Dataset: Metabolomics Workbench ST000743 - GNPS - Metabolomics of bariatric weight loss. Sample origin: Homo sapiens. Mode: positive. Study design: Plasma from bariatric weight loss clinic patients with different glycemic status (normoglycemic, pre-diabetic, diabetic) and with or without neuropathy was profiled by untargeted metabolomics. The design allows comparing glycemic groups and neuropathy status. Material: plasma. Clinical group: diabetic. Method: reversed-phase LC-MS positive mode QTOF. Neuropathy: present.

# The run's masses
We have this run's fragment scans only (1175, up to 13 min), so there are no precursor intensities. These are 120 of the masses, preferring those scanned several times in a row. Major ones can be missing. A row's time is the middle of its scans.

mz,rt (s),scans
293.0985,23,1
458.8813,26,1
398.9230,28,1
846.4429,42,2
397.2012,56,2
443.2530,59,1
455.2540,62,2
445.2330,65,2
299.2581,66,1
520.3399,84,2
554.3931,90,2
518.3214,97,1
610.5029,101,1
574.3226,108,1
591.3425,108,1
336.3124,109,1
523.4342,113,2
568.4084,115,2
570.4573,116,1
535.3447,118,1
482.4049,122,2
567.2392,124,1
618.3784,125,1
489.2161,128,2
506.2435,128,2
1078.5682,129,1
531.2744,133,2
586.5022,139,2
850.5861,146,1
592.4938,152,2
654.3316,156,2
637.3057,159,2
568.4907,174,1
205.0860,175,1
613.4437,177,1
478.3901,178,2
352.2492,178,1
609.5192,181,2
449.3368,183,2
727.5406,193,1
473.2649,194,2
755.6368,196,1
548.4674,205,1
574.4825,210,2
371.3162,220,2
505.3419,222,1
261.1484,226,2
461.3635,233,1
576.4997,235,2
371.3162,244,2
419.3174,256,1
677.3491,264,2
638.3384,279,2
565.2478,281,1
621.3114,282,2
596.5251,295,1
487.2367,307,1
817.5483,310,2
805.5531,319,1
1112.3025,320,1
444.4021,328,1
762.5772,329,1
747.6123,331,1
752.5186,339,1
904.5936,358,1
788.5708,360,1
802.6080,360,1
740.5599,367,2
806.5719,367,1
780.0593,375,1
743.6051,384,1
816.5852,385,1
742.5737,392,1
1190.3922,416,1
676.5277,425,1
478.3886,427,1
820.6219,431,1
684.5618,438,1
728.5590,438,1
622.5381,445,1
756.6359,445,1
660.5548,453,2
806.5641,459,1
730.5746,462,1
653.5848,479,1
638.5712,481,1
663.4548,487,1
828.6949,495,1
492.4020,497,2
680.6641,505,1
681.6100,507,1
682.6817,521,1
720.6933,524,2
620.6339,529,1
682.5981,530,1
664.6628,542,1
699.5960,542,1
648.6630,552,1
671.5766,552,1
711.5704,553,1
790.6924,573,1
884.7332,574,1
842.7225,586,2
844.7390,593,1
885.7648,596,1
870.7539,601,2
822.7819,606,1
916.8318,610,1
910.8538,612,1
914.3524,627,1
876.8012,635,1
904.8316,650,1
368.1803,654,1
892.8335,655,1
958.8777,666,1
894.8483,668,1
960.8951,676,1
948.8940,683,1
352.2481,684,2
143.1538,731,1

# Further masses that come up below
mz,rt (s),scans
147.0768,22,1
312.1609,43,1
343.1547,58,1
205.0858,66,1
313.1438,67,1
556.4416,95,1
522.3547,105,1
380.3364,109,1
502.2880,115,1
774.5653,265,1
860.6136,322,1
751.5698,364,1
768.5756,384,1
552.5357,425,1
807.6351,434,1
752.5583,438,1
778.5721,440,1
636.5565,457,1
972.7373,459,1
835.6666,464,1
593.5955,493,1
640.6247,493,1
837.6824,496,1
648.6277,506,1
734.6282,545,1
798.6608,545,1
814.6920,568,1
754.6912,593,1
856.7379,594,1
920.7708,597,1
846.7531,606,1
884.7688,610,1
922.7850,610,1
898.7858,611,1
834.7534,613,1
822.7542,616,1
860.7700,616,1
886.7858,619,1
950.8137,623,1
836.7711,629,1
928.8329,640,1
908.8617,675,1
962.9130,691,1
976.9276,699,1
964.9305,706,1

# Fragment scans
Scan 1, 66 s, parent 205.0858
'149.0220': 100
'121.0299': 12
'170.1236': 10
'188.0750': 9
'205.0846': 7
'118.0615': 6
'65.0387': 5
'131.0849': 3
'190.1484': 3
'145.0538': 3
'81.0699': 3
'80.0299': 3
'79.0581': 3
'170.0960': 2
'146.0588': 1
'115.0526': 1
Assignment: Likely Monobutyl phthalate, CCCCOC(=O)c1ccccc1C(=O)O (C12H14O4, [M+H-H2O]+). Confidence 0.74. Class: Benzene and substituted derivatives. This scan alone may not settle the call.
Annotated peaks:
65.0387: C5H5+ (C7H8O3 lost)
149.0220: C8H5O3+ (C4H8 lost)
205.0846: precursor
Possible structures for C12H14O4 [M+H-H2O]+ (probability):
Monobutyl phthalate, CCCCOC(=O)c1ccccc1C(=O)O 74%
none of these 26%

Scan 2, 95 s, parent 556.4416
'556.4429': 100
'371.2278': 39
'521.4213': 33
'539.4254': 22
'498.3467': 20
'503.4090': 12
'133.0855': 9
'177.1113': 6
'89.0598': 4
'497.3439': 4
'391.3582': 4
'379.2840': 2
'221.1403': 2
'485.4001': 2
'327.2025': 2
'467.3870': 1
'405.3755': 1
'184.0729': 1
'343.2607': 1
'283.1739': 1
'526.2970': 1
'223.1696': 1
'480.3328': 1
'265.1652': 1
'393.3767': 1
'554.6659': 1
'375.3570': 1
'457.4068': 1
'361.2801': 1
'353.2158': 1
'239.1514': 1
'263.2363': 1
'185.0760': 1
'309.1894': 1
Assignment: Tentatively Octaethylene glycol monododecyl ether, CCCCCCCCCCCCOCCOCCOCCOCCOCCOCCOCCOCCO or a related isomer (C28H58O9, [M+NH4]+).

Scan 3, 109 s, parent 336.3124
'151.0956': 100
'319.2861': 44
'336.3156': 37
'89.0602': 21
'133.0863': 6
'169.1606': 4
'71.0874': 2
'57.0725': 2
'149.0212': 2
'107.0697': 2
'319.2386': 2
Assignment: [M+NH4]+ of C18H38O4; probably Triethylene Glycol Monododecyl Ether, CCCCCCCCCCCCOCCOCCOCCO or a near isomer. Confidence 0.80. Class: Organooxygen compounds.
Annotated peaks:
151.0956: C6H15O4+ (C12H27N lost)

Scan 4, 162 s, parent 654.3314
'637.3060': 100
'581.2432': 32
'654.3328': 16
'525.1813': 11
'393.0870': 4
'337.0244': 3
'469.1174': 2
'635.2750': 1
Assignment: Tentatively CC(C)(C)c1ccc(OP2(=O)OCC3(CO2)COP(=O)(Oc2ccc(C(C)(C)C)cc2C(C)(C)C)OC3)c(C(C)(C)C)c1 (C33H50O8P2, [M+NH4]+). Confidence 0.63.
Annotated peaks:
525.1813: C25H35O8P2+ (C8H19N lost)
581.2432: C29H43O8P2+ (C4H11N lost)
637.3060: C33H51O8P2+ (NH3 lost)
654.3328: precursor
Possible structures for C33H50O8P2 [M+NH4]+ (probability):
CC(C)(C)c1ccc(OP2(=O)OCC3(CO2)COP(=O)(Oc2ccc(C(C)(C)C)cc2C(C)(C)C)OC3)c(C(C)(C)C)c1 63%
none of these 37%

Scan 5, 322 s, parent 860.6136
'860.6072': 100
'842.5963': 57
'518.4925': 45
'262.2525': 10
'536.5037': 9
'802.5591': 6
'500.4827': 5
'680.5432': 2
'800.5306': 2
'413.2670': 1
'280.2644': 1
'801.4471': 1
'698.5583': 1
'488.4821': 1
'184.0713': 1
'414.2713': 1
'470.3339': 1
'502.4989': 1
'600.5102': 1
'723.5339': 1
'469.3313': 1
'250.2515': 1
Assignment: A weak lead: Hex2Cer 34:2;O2, C46H85NO13, [M+H]+. Confidence 0.82.
Annotated peaks:
262.2525: C18H32N+
500.4827: C34H62NO+
518.4925: C34H64NO2+
536.5037: C34H66NO3+
680.5432: C40H74NO7+ (C6H12O6 lost)
842.5963: C46H84NO12+ (H2O lost)
860.6072: precursor

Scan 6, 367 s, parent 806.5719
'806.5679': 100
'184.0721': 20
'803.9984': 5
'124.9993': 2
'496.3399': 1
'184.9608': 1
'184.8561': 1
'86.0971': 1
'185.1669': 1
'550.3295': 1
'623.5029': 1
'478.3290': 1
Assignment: phosphatidylcholine; PC 38:6; C46H80NO8P; [M+H]+.
Annotated peaks:
86.0971: C5H12N+
124.9993: C2H6O4P+
184.0721: C5H15NO4P+
550.3295: C30H49NO6P+
806.5679: precursor

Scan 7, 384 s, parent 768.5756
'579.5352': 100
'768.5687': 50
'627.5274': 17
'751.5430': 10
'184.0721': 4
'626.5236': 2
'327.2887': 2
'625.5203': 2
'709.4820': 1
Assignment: [M+NH4]+ of PG 34:0, C40H79O10P (rule-based lipid annotation).
Annotated peaks:
579.5352: C37H71O4+
751.5430: C40H80O10P+ (NH3 lost)
768.5687: precursor

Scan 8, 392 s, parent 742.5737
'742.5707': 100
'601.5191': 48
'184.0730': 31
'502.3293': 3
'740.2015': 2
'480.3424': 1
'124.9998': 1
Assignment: ether phosphatidylcholine; PC O-34:3; C42H80NO7P; [M+H]+.
Annotated peaks:
184.0730: C5H15NO4P+
502.3293: C26H49NO6P+
601.5191: C39H69O4+
742.5707: precursor

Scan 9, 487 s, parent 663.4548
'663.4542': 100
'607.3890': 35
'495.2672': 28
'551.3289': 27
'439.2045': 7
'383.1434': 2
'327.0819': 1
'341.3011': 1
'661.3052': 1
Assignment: C42H63O4P, seen as [M+H]+. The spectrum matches Tris(2,4-di-tert-butylphenyl)phosphate, c1(OP(=O)(Oc2ccc(C(C)(C)C)cc2C(C)(C)C)Oc2ccc(C(C)(C)C)cc2C(C)(C)C)ccc(C(C)(C)C)cc1C(C)(C)C (MSI level 2). Belongs to Organic acids and derivatives > Organic phosphoric acids and derivatives.
Annotated peaks:
439.2045: C26H32O4P+
495.2672: C30H40O4P+ (C12H24 lost)
551.3289: C34H48O4P+ (C8H16 lost)
607.3890: C38H56O4P+ (C4H8 lost)
663.4542: precursor

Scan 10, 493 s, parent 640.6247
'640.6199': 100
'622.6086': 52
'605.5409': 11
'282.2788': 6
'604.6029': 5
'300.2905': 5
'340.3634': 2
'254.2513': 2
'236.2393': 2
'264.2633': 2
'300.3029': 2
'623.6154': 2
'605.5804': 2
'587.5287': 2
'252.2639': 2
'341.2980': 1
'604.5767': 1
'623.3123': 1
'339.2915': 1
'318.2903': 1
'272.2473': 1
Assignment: A weak lead: Cer 40:0;O3, C40H81NO4, [M+H]+. Confidence 0.64.
Annotated peaks:
282.2788: C18H36NO+
300.2905: C18H38NO2+
604.6029: C40H78NO2+ (2 H2O lost)
622.6086: C40H80NO3+ (H2O lost)
640.6199: precursor

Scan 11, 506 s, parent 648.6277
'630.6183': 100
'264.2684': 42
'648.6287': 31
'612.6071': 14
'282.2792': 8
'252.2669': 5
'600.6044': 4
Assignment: The fragments point to ceramide: Cer 18:1;O2/24:1, C42H81NO3, [M+H]+.
Annotated peaks:
252.2669: C17H34N+
264.2684: C18H34N+
282.2792: C18H36NO+
600.6044: C41H78NO+ (CH4O2 lost)
612.6071: C42H78NO+ (2 H2O lost)
630.6183: C42H80NO2+ (H2O lost)
648.6287: precursor

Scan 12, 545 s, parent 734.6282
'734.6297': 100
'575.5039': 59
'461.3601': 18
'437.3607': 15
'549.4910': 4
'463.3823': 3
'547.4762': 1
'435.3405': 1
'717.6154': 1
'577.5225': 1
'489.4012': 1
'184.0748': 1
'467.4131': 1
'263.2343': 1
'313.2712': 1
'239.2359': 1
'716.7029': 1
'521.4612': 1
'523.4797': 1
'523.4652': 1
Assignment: Level 3: TG 42:3 | C45H80O6 | [M+NH4]+.
Annotated peaks:
437.3607: C27H49O4+
461.3601: C29H49O4+
575.5039: C37H67O4+ (C8H17NO2 lost)
734.6297: precursor

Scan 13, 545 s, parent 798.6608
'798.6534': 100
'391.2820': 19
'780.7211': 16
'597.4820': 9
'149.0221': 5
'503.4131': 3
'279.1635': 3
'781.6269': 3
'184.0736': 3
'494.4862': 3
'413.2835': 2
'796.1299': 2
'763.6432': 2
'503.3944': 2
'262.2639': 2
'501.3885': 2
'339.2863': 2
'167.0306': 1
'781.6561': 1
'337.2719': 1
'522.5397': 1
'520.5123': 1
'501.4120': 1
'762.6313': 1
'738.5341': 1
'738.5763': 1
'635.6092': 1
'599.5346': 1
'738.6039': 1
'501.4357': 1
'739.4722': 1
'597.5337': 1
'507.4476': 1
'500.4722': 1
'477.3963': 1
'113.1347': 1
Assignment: triacylglycerol; TG 47:6; C50H84O6; [M+NH4]+.
Annotated peaks:
149.0221: C8H5O3+
337.2719: C21H37O3+
391.2820: C24H39O4+
413.2835: C30H37O+
494.4862: C36H62+•
501.4120: C29H57O6+
503.3944: C31H53NO4+•
635.6092: C45H79O+ (C5H9NO5 lost)
738.6039: C47H80NO5+ (C3H8O lost)
763.6432: C50H85NO4+•
798.6534: precursor

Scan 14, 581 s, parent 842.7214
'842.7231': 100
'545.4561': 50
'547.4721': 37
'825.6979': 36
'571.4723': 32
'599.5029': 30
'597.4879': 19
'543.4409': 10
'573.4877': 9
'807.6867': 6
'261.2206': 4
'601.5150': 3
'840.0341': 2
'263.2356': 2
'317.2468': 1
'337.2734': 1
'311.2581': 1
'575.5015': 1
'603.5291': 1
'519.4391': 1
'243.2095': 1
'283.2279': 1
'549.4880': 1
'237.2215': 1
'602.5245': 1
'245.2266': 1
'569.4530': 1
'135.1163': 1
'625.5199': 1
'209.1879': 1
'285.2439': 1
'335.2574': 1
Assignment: [M+NH4]+ of TG 50:5, C53H92O6 (rule-based lipid annotation). Sum composition; the individual chains are not resolved.
Annotated peaks:
261.2206: C18H29O+
543.4409: C35H59O4+
545.4561: C35H61O4+
547.4721: C35H63O4+
571.4723: C37H63O4+
573.4877: C37H65O4+
597.4879: C39H65O4+
599.5029: C39H67O4+
601.5150: C39H69O4+
807.6867: C53H91O5+ (H2O + NH3 lost)
825.6979: C53H93O6+ (NH3 lost)
842.7231: precursor

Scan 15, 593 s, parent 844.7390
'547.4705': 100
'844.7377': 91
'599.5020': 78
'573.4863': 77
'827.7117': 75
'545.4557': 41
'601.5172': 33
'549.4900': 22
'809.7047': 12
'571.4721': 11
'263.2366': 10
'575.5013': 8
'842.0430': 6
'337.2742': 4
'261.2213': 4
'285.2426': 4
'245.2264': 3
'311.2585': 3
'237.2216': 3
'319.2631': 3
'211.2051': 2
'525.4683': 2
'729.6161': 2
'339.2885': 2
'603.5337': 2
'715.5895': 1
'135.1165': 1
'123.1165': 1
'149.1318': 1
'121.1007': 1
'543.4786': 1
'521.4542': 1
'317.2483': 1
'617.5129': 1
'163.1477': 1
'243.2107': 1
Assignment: [M+NH4]+ of TG 50:4, C53H94O6 (rule-based lipid annotation).
Annotated peaks:
263.2366: C18H31O+
337.2742: C21H37O3+
545.4557: C35H61O4+
547.4705: C35H63O4+
549.4900: C35H65O4+
571.4721: C37H63O4+
573.4863: C37H65O4+
575.5013: C37H67O4+
599.5020: C39H67O4+
601.5172: C39H69O4+
809.7047: C53H93O5+ (H2O + NH3 lost)
827.7117: C53H95O6+ (NH3 lost)
844.7377: precursor

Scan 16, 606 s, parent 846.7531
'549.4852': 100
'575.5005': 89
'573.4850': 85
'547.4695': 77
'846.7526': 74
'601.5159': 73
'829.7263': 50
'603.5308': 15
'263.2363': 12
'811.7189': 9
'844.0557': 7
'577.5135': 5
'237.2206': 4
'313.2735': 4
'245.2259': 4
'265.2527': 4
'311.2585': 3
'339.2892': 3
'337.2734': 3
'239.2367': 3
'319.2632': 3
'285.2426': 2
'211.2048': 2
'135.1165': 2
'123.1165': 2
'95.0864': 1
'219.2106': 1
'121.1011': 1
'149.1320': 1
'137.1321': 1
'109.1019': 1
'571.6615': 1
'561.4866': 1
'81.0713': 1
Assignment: Level 3: TG 50:3 | C53H96O6 | [M+NH4]+.
Annotated peaks:
237.2206: C16H29O+
263.2363: C18H31O+
313.2735: C19H37O3+
547.4695: C35H63O4+
549.4852: C35H65O4+
573.4850: C37H65O4+
575.5005: C37H67O4+
601.5159: C39H69O4+
603.5308: C39H71O4+
811.7189: C53H95O5+ (H2O + NH3 lost)
829.7263: C53H97O6+ (NH3 lost)
846.7526: precursor

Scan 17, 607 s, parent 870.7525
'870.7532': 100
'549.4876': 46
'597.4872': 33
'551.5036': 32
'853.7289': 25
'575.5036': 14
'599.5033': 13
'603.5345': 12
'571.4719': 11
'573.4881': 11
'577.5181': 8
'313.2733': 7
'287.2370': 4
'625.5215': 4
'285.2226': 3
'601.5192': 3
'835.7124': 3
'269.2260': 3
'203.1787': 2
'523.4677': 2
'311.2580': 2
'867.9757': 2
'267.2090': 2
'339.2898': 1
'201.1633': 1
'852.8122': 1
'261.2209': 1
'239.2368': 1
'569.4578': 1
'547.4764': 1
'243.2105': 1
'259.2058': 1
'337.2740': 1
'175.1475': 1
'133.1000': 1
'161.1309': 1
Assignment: triacylglycerol; TG 52:5; C55H96O6; [M+NH4]+.
Annotated peaks:
203.1787: C15H23+
269.2260: C20H29+
287.2370: C20H31O+
311.2580: C19H35O3+
313.2733: C19H37O3+
549.4876: C35H65O4+
551.5036: C35H67O4+
571.4719: C37H63O4+
573.4881: C37H65O4+
575.5036: C37H67O4+
577.5181: C37H69O4+
597.4872: C39H65O4+
599.5033: C39H67O4+
601.5192: C39H69O4+
603.5345: C39H71O4+
625.5215: C41H69O4+
835.7124: C55H95O5+ (H2O + NH3 lost)
853.7289: C55H97O6+ (NH3 lost)
870.7532: precursor

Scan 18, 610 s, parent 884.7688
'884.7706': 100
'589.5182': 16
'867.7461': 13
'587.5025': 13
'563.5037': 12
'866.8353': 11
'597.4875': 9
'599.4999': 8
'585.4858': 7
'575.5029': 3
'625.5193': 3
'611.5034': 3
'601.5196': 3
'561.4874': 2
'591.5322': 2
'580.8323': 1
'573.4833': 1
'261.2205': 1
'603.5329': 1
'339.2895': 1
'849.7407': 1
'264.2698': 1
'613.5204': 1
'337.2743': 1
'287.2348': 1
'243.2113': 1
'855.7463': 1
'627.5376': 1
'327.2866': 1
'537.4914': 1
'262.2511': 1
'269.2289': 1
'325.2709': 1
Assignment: Lipid: TG 53:5 (C56H98O6, [M+NH4]+).
Annotated peaks:
243.2113: C18H27+
261.2205: C18H29O+
264.2698: C18H34N+
287.2348: C20H31O+
337.2743: C21H37O3+
339.2895: C21H39O3+
561.4874: C36H65O4+
563.5037: C36H67O4+
573.4833: C37H65O4+
575.5029: C37H67O4+
585.4858: C38H65O4+
587.5025: C38H67O4+
589.5182: C38H69O4+
591.5322: C38H71O4+
597.4875: C39H65O4+
599.4999: C39H67O4+
601.5196: C39H69O4+
603.5329: C39H71O4+
611.5034: C40H67O4+
613.5204: C40H69O4+
625.5193: C41H69O4+
855.7463: C55H99O6+ (CH3N lost)
867.7461: C56H99O6+ (NH3 lost)
884.7706: precursor

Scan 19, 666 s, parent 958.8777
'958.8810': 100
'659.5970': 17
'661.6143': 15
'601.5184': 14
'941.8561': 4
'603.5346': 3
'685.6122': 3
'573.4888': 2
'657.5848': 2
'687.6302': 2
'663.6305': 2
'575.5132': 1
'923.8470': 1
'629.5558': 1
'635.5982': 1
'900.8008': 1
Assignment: [M+NH4]+ of TG 58:3, C61H112O6 (rule-based lipid annotation).
Annotated peaks:
573.4888: C37H65O4+
601.5184: C39H69O4+
603.5346: C39H71O4+
659.5970: C43H79O4+
661.6143: C43H81O4+
663.6305: C43H83O4+
685.6122: C45H81O4+
687.6302: C45H83O4+
941.8561: C61H113O6+ (NH3 lost)
958.8810: precursor

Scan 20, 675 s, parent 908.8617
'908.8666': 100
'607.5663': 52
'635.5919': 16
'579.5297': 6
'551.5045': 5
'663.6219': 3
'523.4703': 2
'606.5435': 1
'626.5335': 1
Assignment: Level 3: TG 54:0 | C57H110O6 | [M+NH4]+.
Annotated peaks:
551.5045: C35H67O4+
607.5663: C39H75O4+
908.8666: precursor

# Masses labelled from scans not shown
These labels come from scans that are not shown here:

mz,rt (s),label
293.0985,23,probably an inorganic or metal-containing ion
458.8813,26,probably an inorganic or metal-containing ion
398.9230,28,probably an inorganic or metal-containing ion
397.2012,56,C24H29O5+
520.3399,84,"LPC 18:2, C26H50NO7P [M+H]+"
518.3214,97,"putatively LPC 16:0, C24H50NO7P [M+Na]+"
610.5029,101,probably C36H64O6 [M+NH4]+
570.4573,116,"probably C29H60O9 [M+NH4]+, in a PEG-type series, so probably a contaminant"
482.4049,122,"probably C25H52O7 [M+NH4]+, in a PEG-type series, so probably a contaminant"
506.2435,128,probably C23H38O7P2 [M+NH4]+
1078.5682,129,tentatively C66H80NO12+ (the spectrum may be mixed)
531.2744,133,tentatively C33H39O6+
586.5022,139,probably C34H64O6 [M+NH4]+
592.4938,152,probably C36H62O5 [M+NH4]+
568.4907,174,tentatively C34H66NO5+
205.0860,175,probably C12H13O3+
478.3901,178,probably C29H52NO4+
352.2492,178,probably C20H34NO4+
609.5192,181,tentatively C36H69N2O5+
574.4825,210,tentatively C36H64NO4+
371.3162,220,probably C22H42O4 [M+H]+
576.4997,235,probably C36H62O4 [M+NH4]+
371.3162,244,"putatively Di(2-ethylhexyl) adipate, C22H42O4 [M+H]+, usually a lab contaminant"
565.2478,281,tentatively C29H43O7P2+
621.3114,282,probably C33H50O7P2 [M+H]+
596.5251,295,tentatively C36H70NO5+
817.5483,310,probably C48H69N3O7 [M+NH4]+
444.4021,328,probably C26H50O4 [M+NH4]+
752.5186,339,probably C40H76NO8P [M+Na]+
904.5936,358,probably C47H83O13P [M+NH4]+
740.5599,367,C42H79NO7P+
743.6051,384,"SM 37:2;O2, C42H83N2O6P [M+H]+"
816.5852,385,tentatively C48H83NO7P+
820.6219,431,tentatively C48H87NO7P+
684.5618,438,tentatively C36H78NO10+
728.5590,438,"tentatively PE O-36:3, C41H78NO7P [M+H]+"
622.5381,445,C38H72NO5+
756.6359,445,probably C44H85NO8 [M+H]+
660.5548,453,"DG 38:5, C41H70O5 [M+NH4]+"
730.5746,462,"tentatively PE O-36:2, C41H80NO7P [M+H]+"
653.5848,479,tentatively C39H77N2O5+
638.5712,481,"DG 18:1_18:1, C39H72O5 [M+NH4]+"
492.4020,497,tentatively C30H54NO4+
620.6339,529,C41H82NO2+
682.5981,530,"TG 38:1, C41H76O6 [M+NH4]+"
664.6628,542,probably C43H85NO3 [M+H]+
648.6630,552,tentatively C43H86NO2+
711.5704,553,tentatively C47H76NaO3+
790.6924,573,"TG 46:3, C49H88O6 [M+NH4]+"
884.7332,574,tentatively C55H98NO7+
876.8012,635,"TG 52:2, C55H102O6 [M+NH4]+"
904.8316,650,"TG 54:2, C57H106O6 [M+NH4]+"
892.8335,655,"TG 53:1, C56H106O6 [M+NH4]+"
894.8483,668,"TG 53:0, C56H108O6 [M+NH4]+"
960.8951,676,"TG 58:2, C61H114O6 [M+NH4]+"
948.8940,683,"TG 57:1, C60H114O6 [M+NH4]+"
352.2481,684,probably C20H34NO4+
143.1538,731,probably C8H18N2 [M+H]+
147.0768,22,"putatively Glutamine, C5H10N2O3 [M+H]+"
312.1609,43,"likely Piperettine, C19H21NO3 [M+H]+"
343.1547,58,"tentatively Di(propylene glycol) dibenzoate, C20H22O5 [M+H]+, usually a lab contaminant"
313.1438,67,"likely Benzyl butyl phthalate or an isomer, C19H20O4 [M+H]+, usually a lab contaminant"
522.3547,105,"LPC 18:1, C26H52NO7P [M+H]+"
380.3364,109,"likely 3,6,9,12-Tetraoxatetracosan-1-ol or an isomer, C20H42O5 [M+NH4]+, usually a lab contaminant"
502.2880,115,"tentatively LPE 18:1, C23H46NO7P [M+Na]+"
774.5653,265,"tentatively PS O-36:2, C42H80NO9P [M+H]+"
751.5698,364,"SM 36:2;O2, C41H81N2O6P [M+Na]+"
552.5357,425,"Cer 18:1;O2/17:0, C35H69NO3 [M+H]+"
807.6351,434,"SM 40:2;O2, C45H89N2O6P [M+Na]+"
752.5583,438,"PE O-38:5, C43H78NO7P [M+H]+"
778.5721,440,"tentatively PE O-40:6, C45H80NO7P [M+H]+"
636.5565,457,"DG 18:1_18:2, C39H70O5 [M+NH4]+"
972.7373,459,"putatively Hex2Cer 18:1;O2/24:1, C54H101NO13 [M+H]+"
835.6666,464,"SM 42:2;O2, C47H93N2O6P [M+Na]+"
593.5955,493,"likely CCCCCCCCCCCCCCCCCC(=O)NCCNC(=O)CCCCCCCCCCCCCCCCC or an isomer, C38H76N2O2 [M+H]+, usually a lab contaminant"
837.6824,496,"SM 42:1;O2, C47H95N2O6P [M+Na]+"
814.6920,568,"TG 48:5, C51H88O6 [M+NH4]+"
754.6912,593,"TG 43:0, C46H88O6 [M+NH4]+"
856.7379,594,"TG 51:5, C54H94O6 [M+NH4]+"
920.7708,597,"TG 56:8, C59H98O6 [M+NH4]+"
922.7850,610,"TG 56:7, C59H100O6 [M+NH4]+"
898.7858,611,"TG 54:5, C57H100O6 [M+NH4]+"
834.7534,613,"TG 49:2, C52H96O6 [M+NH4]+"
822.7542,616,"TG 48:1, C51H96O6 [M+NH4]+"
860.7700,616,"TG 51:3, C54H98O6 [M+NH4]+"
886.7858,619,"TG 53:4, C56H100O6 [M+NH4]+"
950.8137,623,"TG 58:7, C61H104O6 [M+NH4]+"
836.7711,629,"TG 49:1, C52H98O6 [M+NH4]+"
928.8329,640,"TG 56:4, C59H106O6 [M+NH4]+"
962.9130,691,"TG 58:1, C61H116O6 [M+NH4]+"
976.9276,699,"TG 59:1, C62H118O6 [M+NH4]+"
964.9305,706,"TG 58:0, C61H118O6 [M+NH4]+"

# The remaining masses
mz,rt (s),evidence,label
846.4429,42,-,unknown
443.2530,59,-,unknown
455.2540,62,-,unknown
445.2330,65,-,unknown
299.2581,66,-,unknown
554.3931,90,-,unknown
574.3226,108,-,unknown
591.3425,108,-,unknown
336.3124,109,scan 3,"likely Triethylene Glycol Monododecyl Ether or an isomer, C18H38O4 [M+NH4]+, usually a lab contaminant"
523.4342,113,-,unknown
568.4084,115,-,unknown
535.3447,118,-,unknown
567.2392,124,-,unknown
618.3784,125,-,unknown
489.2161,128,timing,probably [M+H]+ of the molecule that gives 506.2435 (C23H38O7P2)
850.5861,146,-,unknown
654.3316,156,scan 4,"tentatively CC(C)(C)c1ccc(OP2(=O)OCC3(CO2)COP(=O)(Oc2ccc(C(C)(C)C)cc2C(C)(C)C)OC3)c(C(C)(C)C)c1, C33H50O8P2 [M+NH4]+, usually a lab contaminant"
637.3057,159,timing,"probably [M+H]+ of the molecule that gives 654.3316 (C33H50O8P2), usually a lab contaminant"
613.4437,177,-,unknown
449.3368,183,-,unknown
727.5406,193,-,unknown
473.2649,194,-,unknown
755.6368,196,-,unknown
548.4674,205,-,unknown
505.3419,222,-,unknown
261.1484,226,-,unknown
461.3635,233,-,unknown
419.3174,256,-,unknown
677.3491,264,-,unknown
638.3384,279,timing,probably [M+NH4]+ of the molecule that gives 621.3114 (C33H50O7P2)
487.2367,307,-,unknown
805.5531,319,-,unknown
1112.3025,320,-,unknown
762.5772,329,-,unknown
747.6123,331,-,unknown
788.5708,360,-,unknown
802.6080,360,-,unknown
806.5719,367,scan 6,"PC 38:6, C46H80NO8P [M+H]+"
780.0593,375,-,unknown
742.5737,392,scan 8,"PC O-34:3, C42H80NO7P [M+H]+"
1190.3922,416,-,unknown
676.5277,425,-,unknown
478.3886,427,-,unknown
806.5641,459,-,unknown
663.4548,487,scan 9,"putatively Tris(2,4-di-tert-butylphenyl)phosphate, C42H63O4P [M+H]+, usually a lab contaminant"
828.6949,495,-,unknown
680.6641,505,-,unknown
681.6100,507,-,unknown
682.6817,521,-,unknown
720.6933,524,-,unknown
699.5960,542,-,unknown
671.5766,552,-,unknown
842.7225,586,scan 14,"TG 50:5, C53H92O6 [M+NH4]+"
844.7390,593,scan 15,"TG 50:4, C53H94O6 [M+NH4]+"
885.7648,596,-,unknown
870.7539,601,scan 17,"TG 52:5, C55H96O6 [M+NH4]+"
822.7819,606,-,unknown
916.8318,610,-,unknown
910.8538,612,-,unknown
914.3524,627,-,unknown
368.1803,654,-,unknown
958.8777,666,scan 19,"TG 58:3, C61H112O6 [M+NH4]+"
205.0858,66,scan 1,"likely Monobutyl phthalate, C12H14O4 [M+H-H2O]+, usually a lab contaminant"
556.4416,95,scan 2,"tentatively Octaethylene glycol monododecyl ether or an isomer, C28H58O9 [M+NH4]+, usually a lab contaminant"
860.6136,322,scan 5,"tentatively Hex2Cer 34:2;O2, C46H85NO13 [M+H]+"
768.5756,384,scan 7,"PG 34:0 or its isomer BMP, C40H79O10P [M+NH4]+"
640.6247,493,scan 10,"tentatively Cer 40:0;O3, C40H81NO4 [M+H]+"
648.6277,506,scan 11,"Cer 18:1;O2/24:1, C42H81NO3 [M+H]+"
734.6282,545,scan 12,"TG 42:3, C45H80O6 [M+NH4]+"
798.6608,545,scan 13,"TG 47:6, C50H84O6 [M+NH4]+"
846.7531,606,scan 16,"TG 50:3, C53H96O6 [M+NH4]+"
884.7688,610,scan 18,"TG 53:5, C56H98O6 [M+NH4]+"
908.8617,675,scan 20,"TG 54:0, C57H110O6 [M+NH4]+"

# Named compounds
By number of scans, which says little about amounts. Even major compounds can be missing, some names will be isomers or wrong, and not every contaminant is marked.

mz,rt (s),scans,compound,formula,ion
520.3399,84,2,LPC 18:2,C26H50NO7P,[M+H]+
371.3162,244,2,"putatively Di(2-ethylhexyl) adipate, usually a lab contaminant",C22H42O4,[M+H]+
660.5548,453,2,DG 38:5,C41H70O5,[M+NH4]+
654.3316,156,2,"tentatively CC(C)(C)c1ccc(OP2(=O)OCC3(CO2)COP(=O)(Oc2ccc(C(C)(C)C)cc2C(C)(C)C)OC3)c(C(C)(C)C)c1, usually a lab contaminant",C33H50O8P2,[M+NH4]+
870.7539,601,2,TG 52:5,C55H96O6,[M+NH4]+
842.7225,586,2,TG 50:5,C53H92O6,[M+NH4]+
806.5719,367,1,PC 38:6,C46H80NO8P,[M+H]+
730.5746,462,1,tentatively PE O-36:2,C41H80NO7P,[M+H]+
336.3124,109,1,"likely Triethylene Glycol Monododecyl Ether or an isomer, usually a lab contaminant",C18H38O4,[M+NH4]+
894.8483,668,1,TG 53:0,C56H108O6,[M+NH4]+
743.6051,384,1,SM 37:2;O2,C42H83N2O6P,[M+H]+
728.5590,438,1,tentatively PE O-36:3,C41H78NO7P,[M+H]+
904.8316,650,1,TG 54:2,C57H106O6,[M+NH4]+
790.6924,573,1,TG 46:3,C49H88O6,[M+NH4]+
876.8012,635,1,TG 52:2,C55H102O6,[M+NH4]+
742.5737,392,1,PC O-34:3,C42H80NO7P,[M+H]+
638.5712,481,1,DG 18:1_18:1,C39H72O5,[M+NH4]+
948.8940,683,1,TG 57:1,C60H114O6,[M+NH4]+
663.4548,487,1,"putatively Tris(2,4-di-tert-butylphenyl)phosphate, usually a lab contaminant",C42H63O4P,[M+H]+
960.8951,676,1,TG 58:2,C61H114O6,[M+NH4]+
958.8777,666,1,TG 58:3,C61H112O6,[M+NH4]+
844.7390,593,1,TG 50:4,C53H94O6,[M+NH4]+
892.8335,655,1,TG 53:1,C56H106O6,[M+NH4]+
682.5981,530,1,TG 38:1,C41H76O6,[M+NH4]+
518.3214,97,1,putatively LPC 16:0,C24H50NO7P,[M+Na]+
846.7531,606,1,TG 50:3,C53H96O6,[M+NH4]+
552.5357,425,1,Cer 18:1;O2/17:0,C35H69NO3,[M+H]+
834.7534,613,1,TG 49:2,C52H96O6,[M+NH4]+
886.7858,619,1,TG 53:4,C56H100O6,[M+NH4]+
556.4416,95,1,"tentatively Octaethylene glycol monododecyl ether or an isomer, usually a lab contaminant",C28H58O9,[M+NH4]+
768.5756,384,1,PG 34:0 or its isomer BMP,C40H79O10P,[M+NH4]+
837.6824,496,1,SM 42:1;O2,C47H95N2O6P,[M+Na]+
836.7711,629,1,TG 49:1,C52H98O6,[M+NH4]+
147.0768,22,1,putatively Glutamine,C5H10N2O3,[M+H]+
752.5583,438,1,PE O-38:5,C43H78NO7P,[M+H]+
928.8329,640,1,TG 56:4,C59H106O6,[M+NH4]+
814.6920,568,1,TG 48:5,C51H88O6,[M+NH4]+
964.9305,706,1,TG 58:0,C61H118O6,[M+NH4]+
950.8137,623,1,TG 58:7,C61H104O6,[M+NH4]+
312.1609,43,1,likely Piperettine,C19H21NO3,[M+H]+
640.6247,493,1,tentatively Cer 40:0;O3,C40H81NO4,[M+H]+
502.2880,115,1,tentatively LPE 18:1,C23H46NO7P,[M+Na]+
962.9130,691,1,TG 58:1,C61H116O6,[M+NH4]+
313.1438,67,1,"likely Benzyl butyl phthalate or an isomer, usually a lab contaminant",C19H20O4,[M+H]+
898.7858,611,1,TG 54:5,C57H100O6,[M+NH4]+
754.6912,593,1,TG 43:0,C46H88O6,[M+NH4]+
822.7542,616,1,TG 48:1,C51H96O6,[M+NH4]+
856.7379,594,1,TG 51:5,C54H94O6,[M+NH4]+
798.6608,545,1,TG 47:6,C50H84O6,[M+NH4]+
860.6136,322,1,tentatively Hex2Cer 34:2;O2,C46H85NO13,[M+H]+
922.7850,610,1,TG 56:7,C59H100O6,[M+NH4]+
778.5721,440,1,tentatively PE O-40:6,C45H80NO7P,[M+H]+
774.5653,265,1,tentatively PS O-36:2,C42H80NO9P,[M+H]+
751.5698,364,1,SM 36:2;O2,C41H81N2O6P,[M+Na]+
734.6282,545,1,TG 42:3,C45H80O6,[M+NH4]+
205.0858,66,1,"likely Monobutyl phthalate, usually a lab contaminant",C12H14O4,[M+H-H2O]+
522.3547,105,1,LPC 18:1,C26H52NO7P,[M+H]+
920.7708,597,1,TG 56:8,C59H98O6,[M+NH4]+
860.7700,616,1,TG 51:3,C54H98O6,[M+NH4]+
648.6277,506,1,Cer 18:1;O2/24:1,C42H81NO3,[M+H]+
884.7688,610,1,TG 53:5,C56H98O6,[M+NH4]+
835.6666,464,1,SM 42:2;O2,C47H93N2O6P,[M+Na]+
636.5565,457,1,DG 18:1_18:2,C39H70O5,[M+NH4]+
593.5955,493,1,"likely CCCCCCCCCCCCCCCCCC(=O)NCCNC(=O)CCCCCCCCCCCCCCCCC or an isomer, usually a lab contaminant",C38H76N2O2,[M+H]+
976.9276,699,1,TG 59:1,C62H118O6,[M+NH4]+
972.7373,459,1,putatively Hex2Cer 18:1;O2/24:1,C54H101NO13,[M+H]+
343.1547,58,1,"tentatively Di(propylene glycol) dibenzoate, usually a lab contaminant",C20H22O5,[M+H]+
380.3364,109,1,"likely 3,6,9,12-Tetraoxatetracosan-1-ol or an isomer, usually a lab contaminant",C20H42O5,[M+NH4]+
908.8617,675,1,TG 54:0,C57H110O6,[M+NH4]+
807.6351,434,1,SM 40:2;O2,C45H89N2O6P,[M+Na]+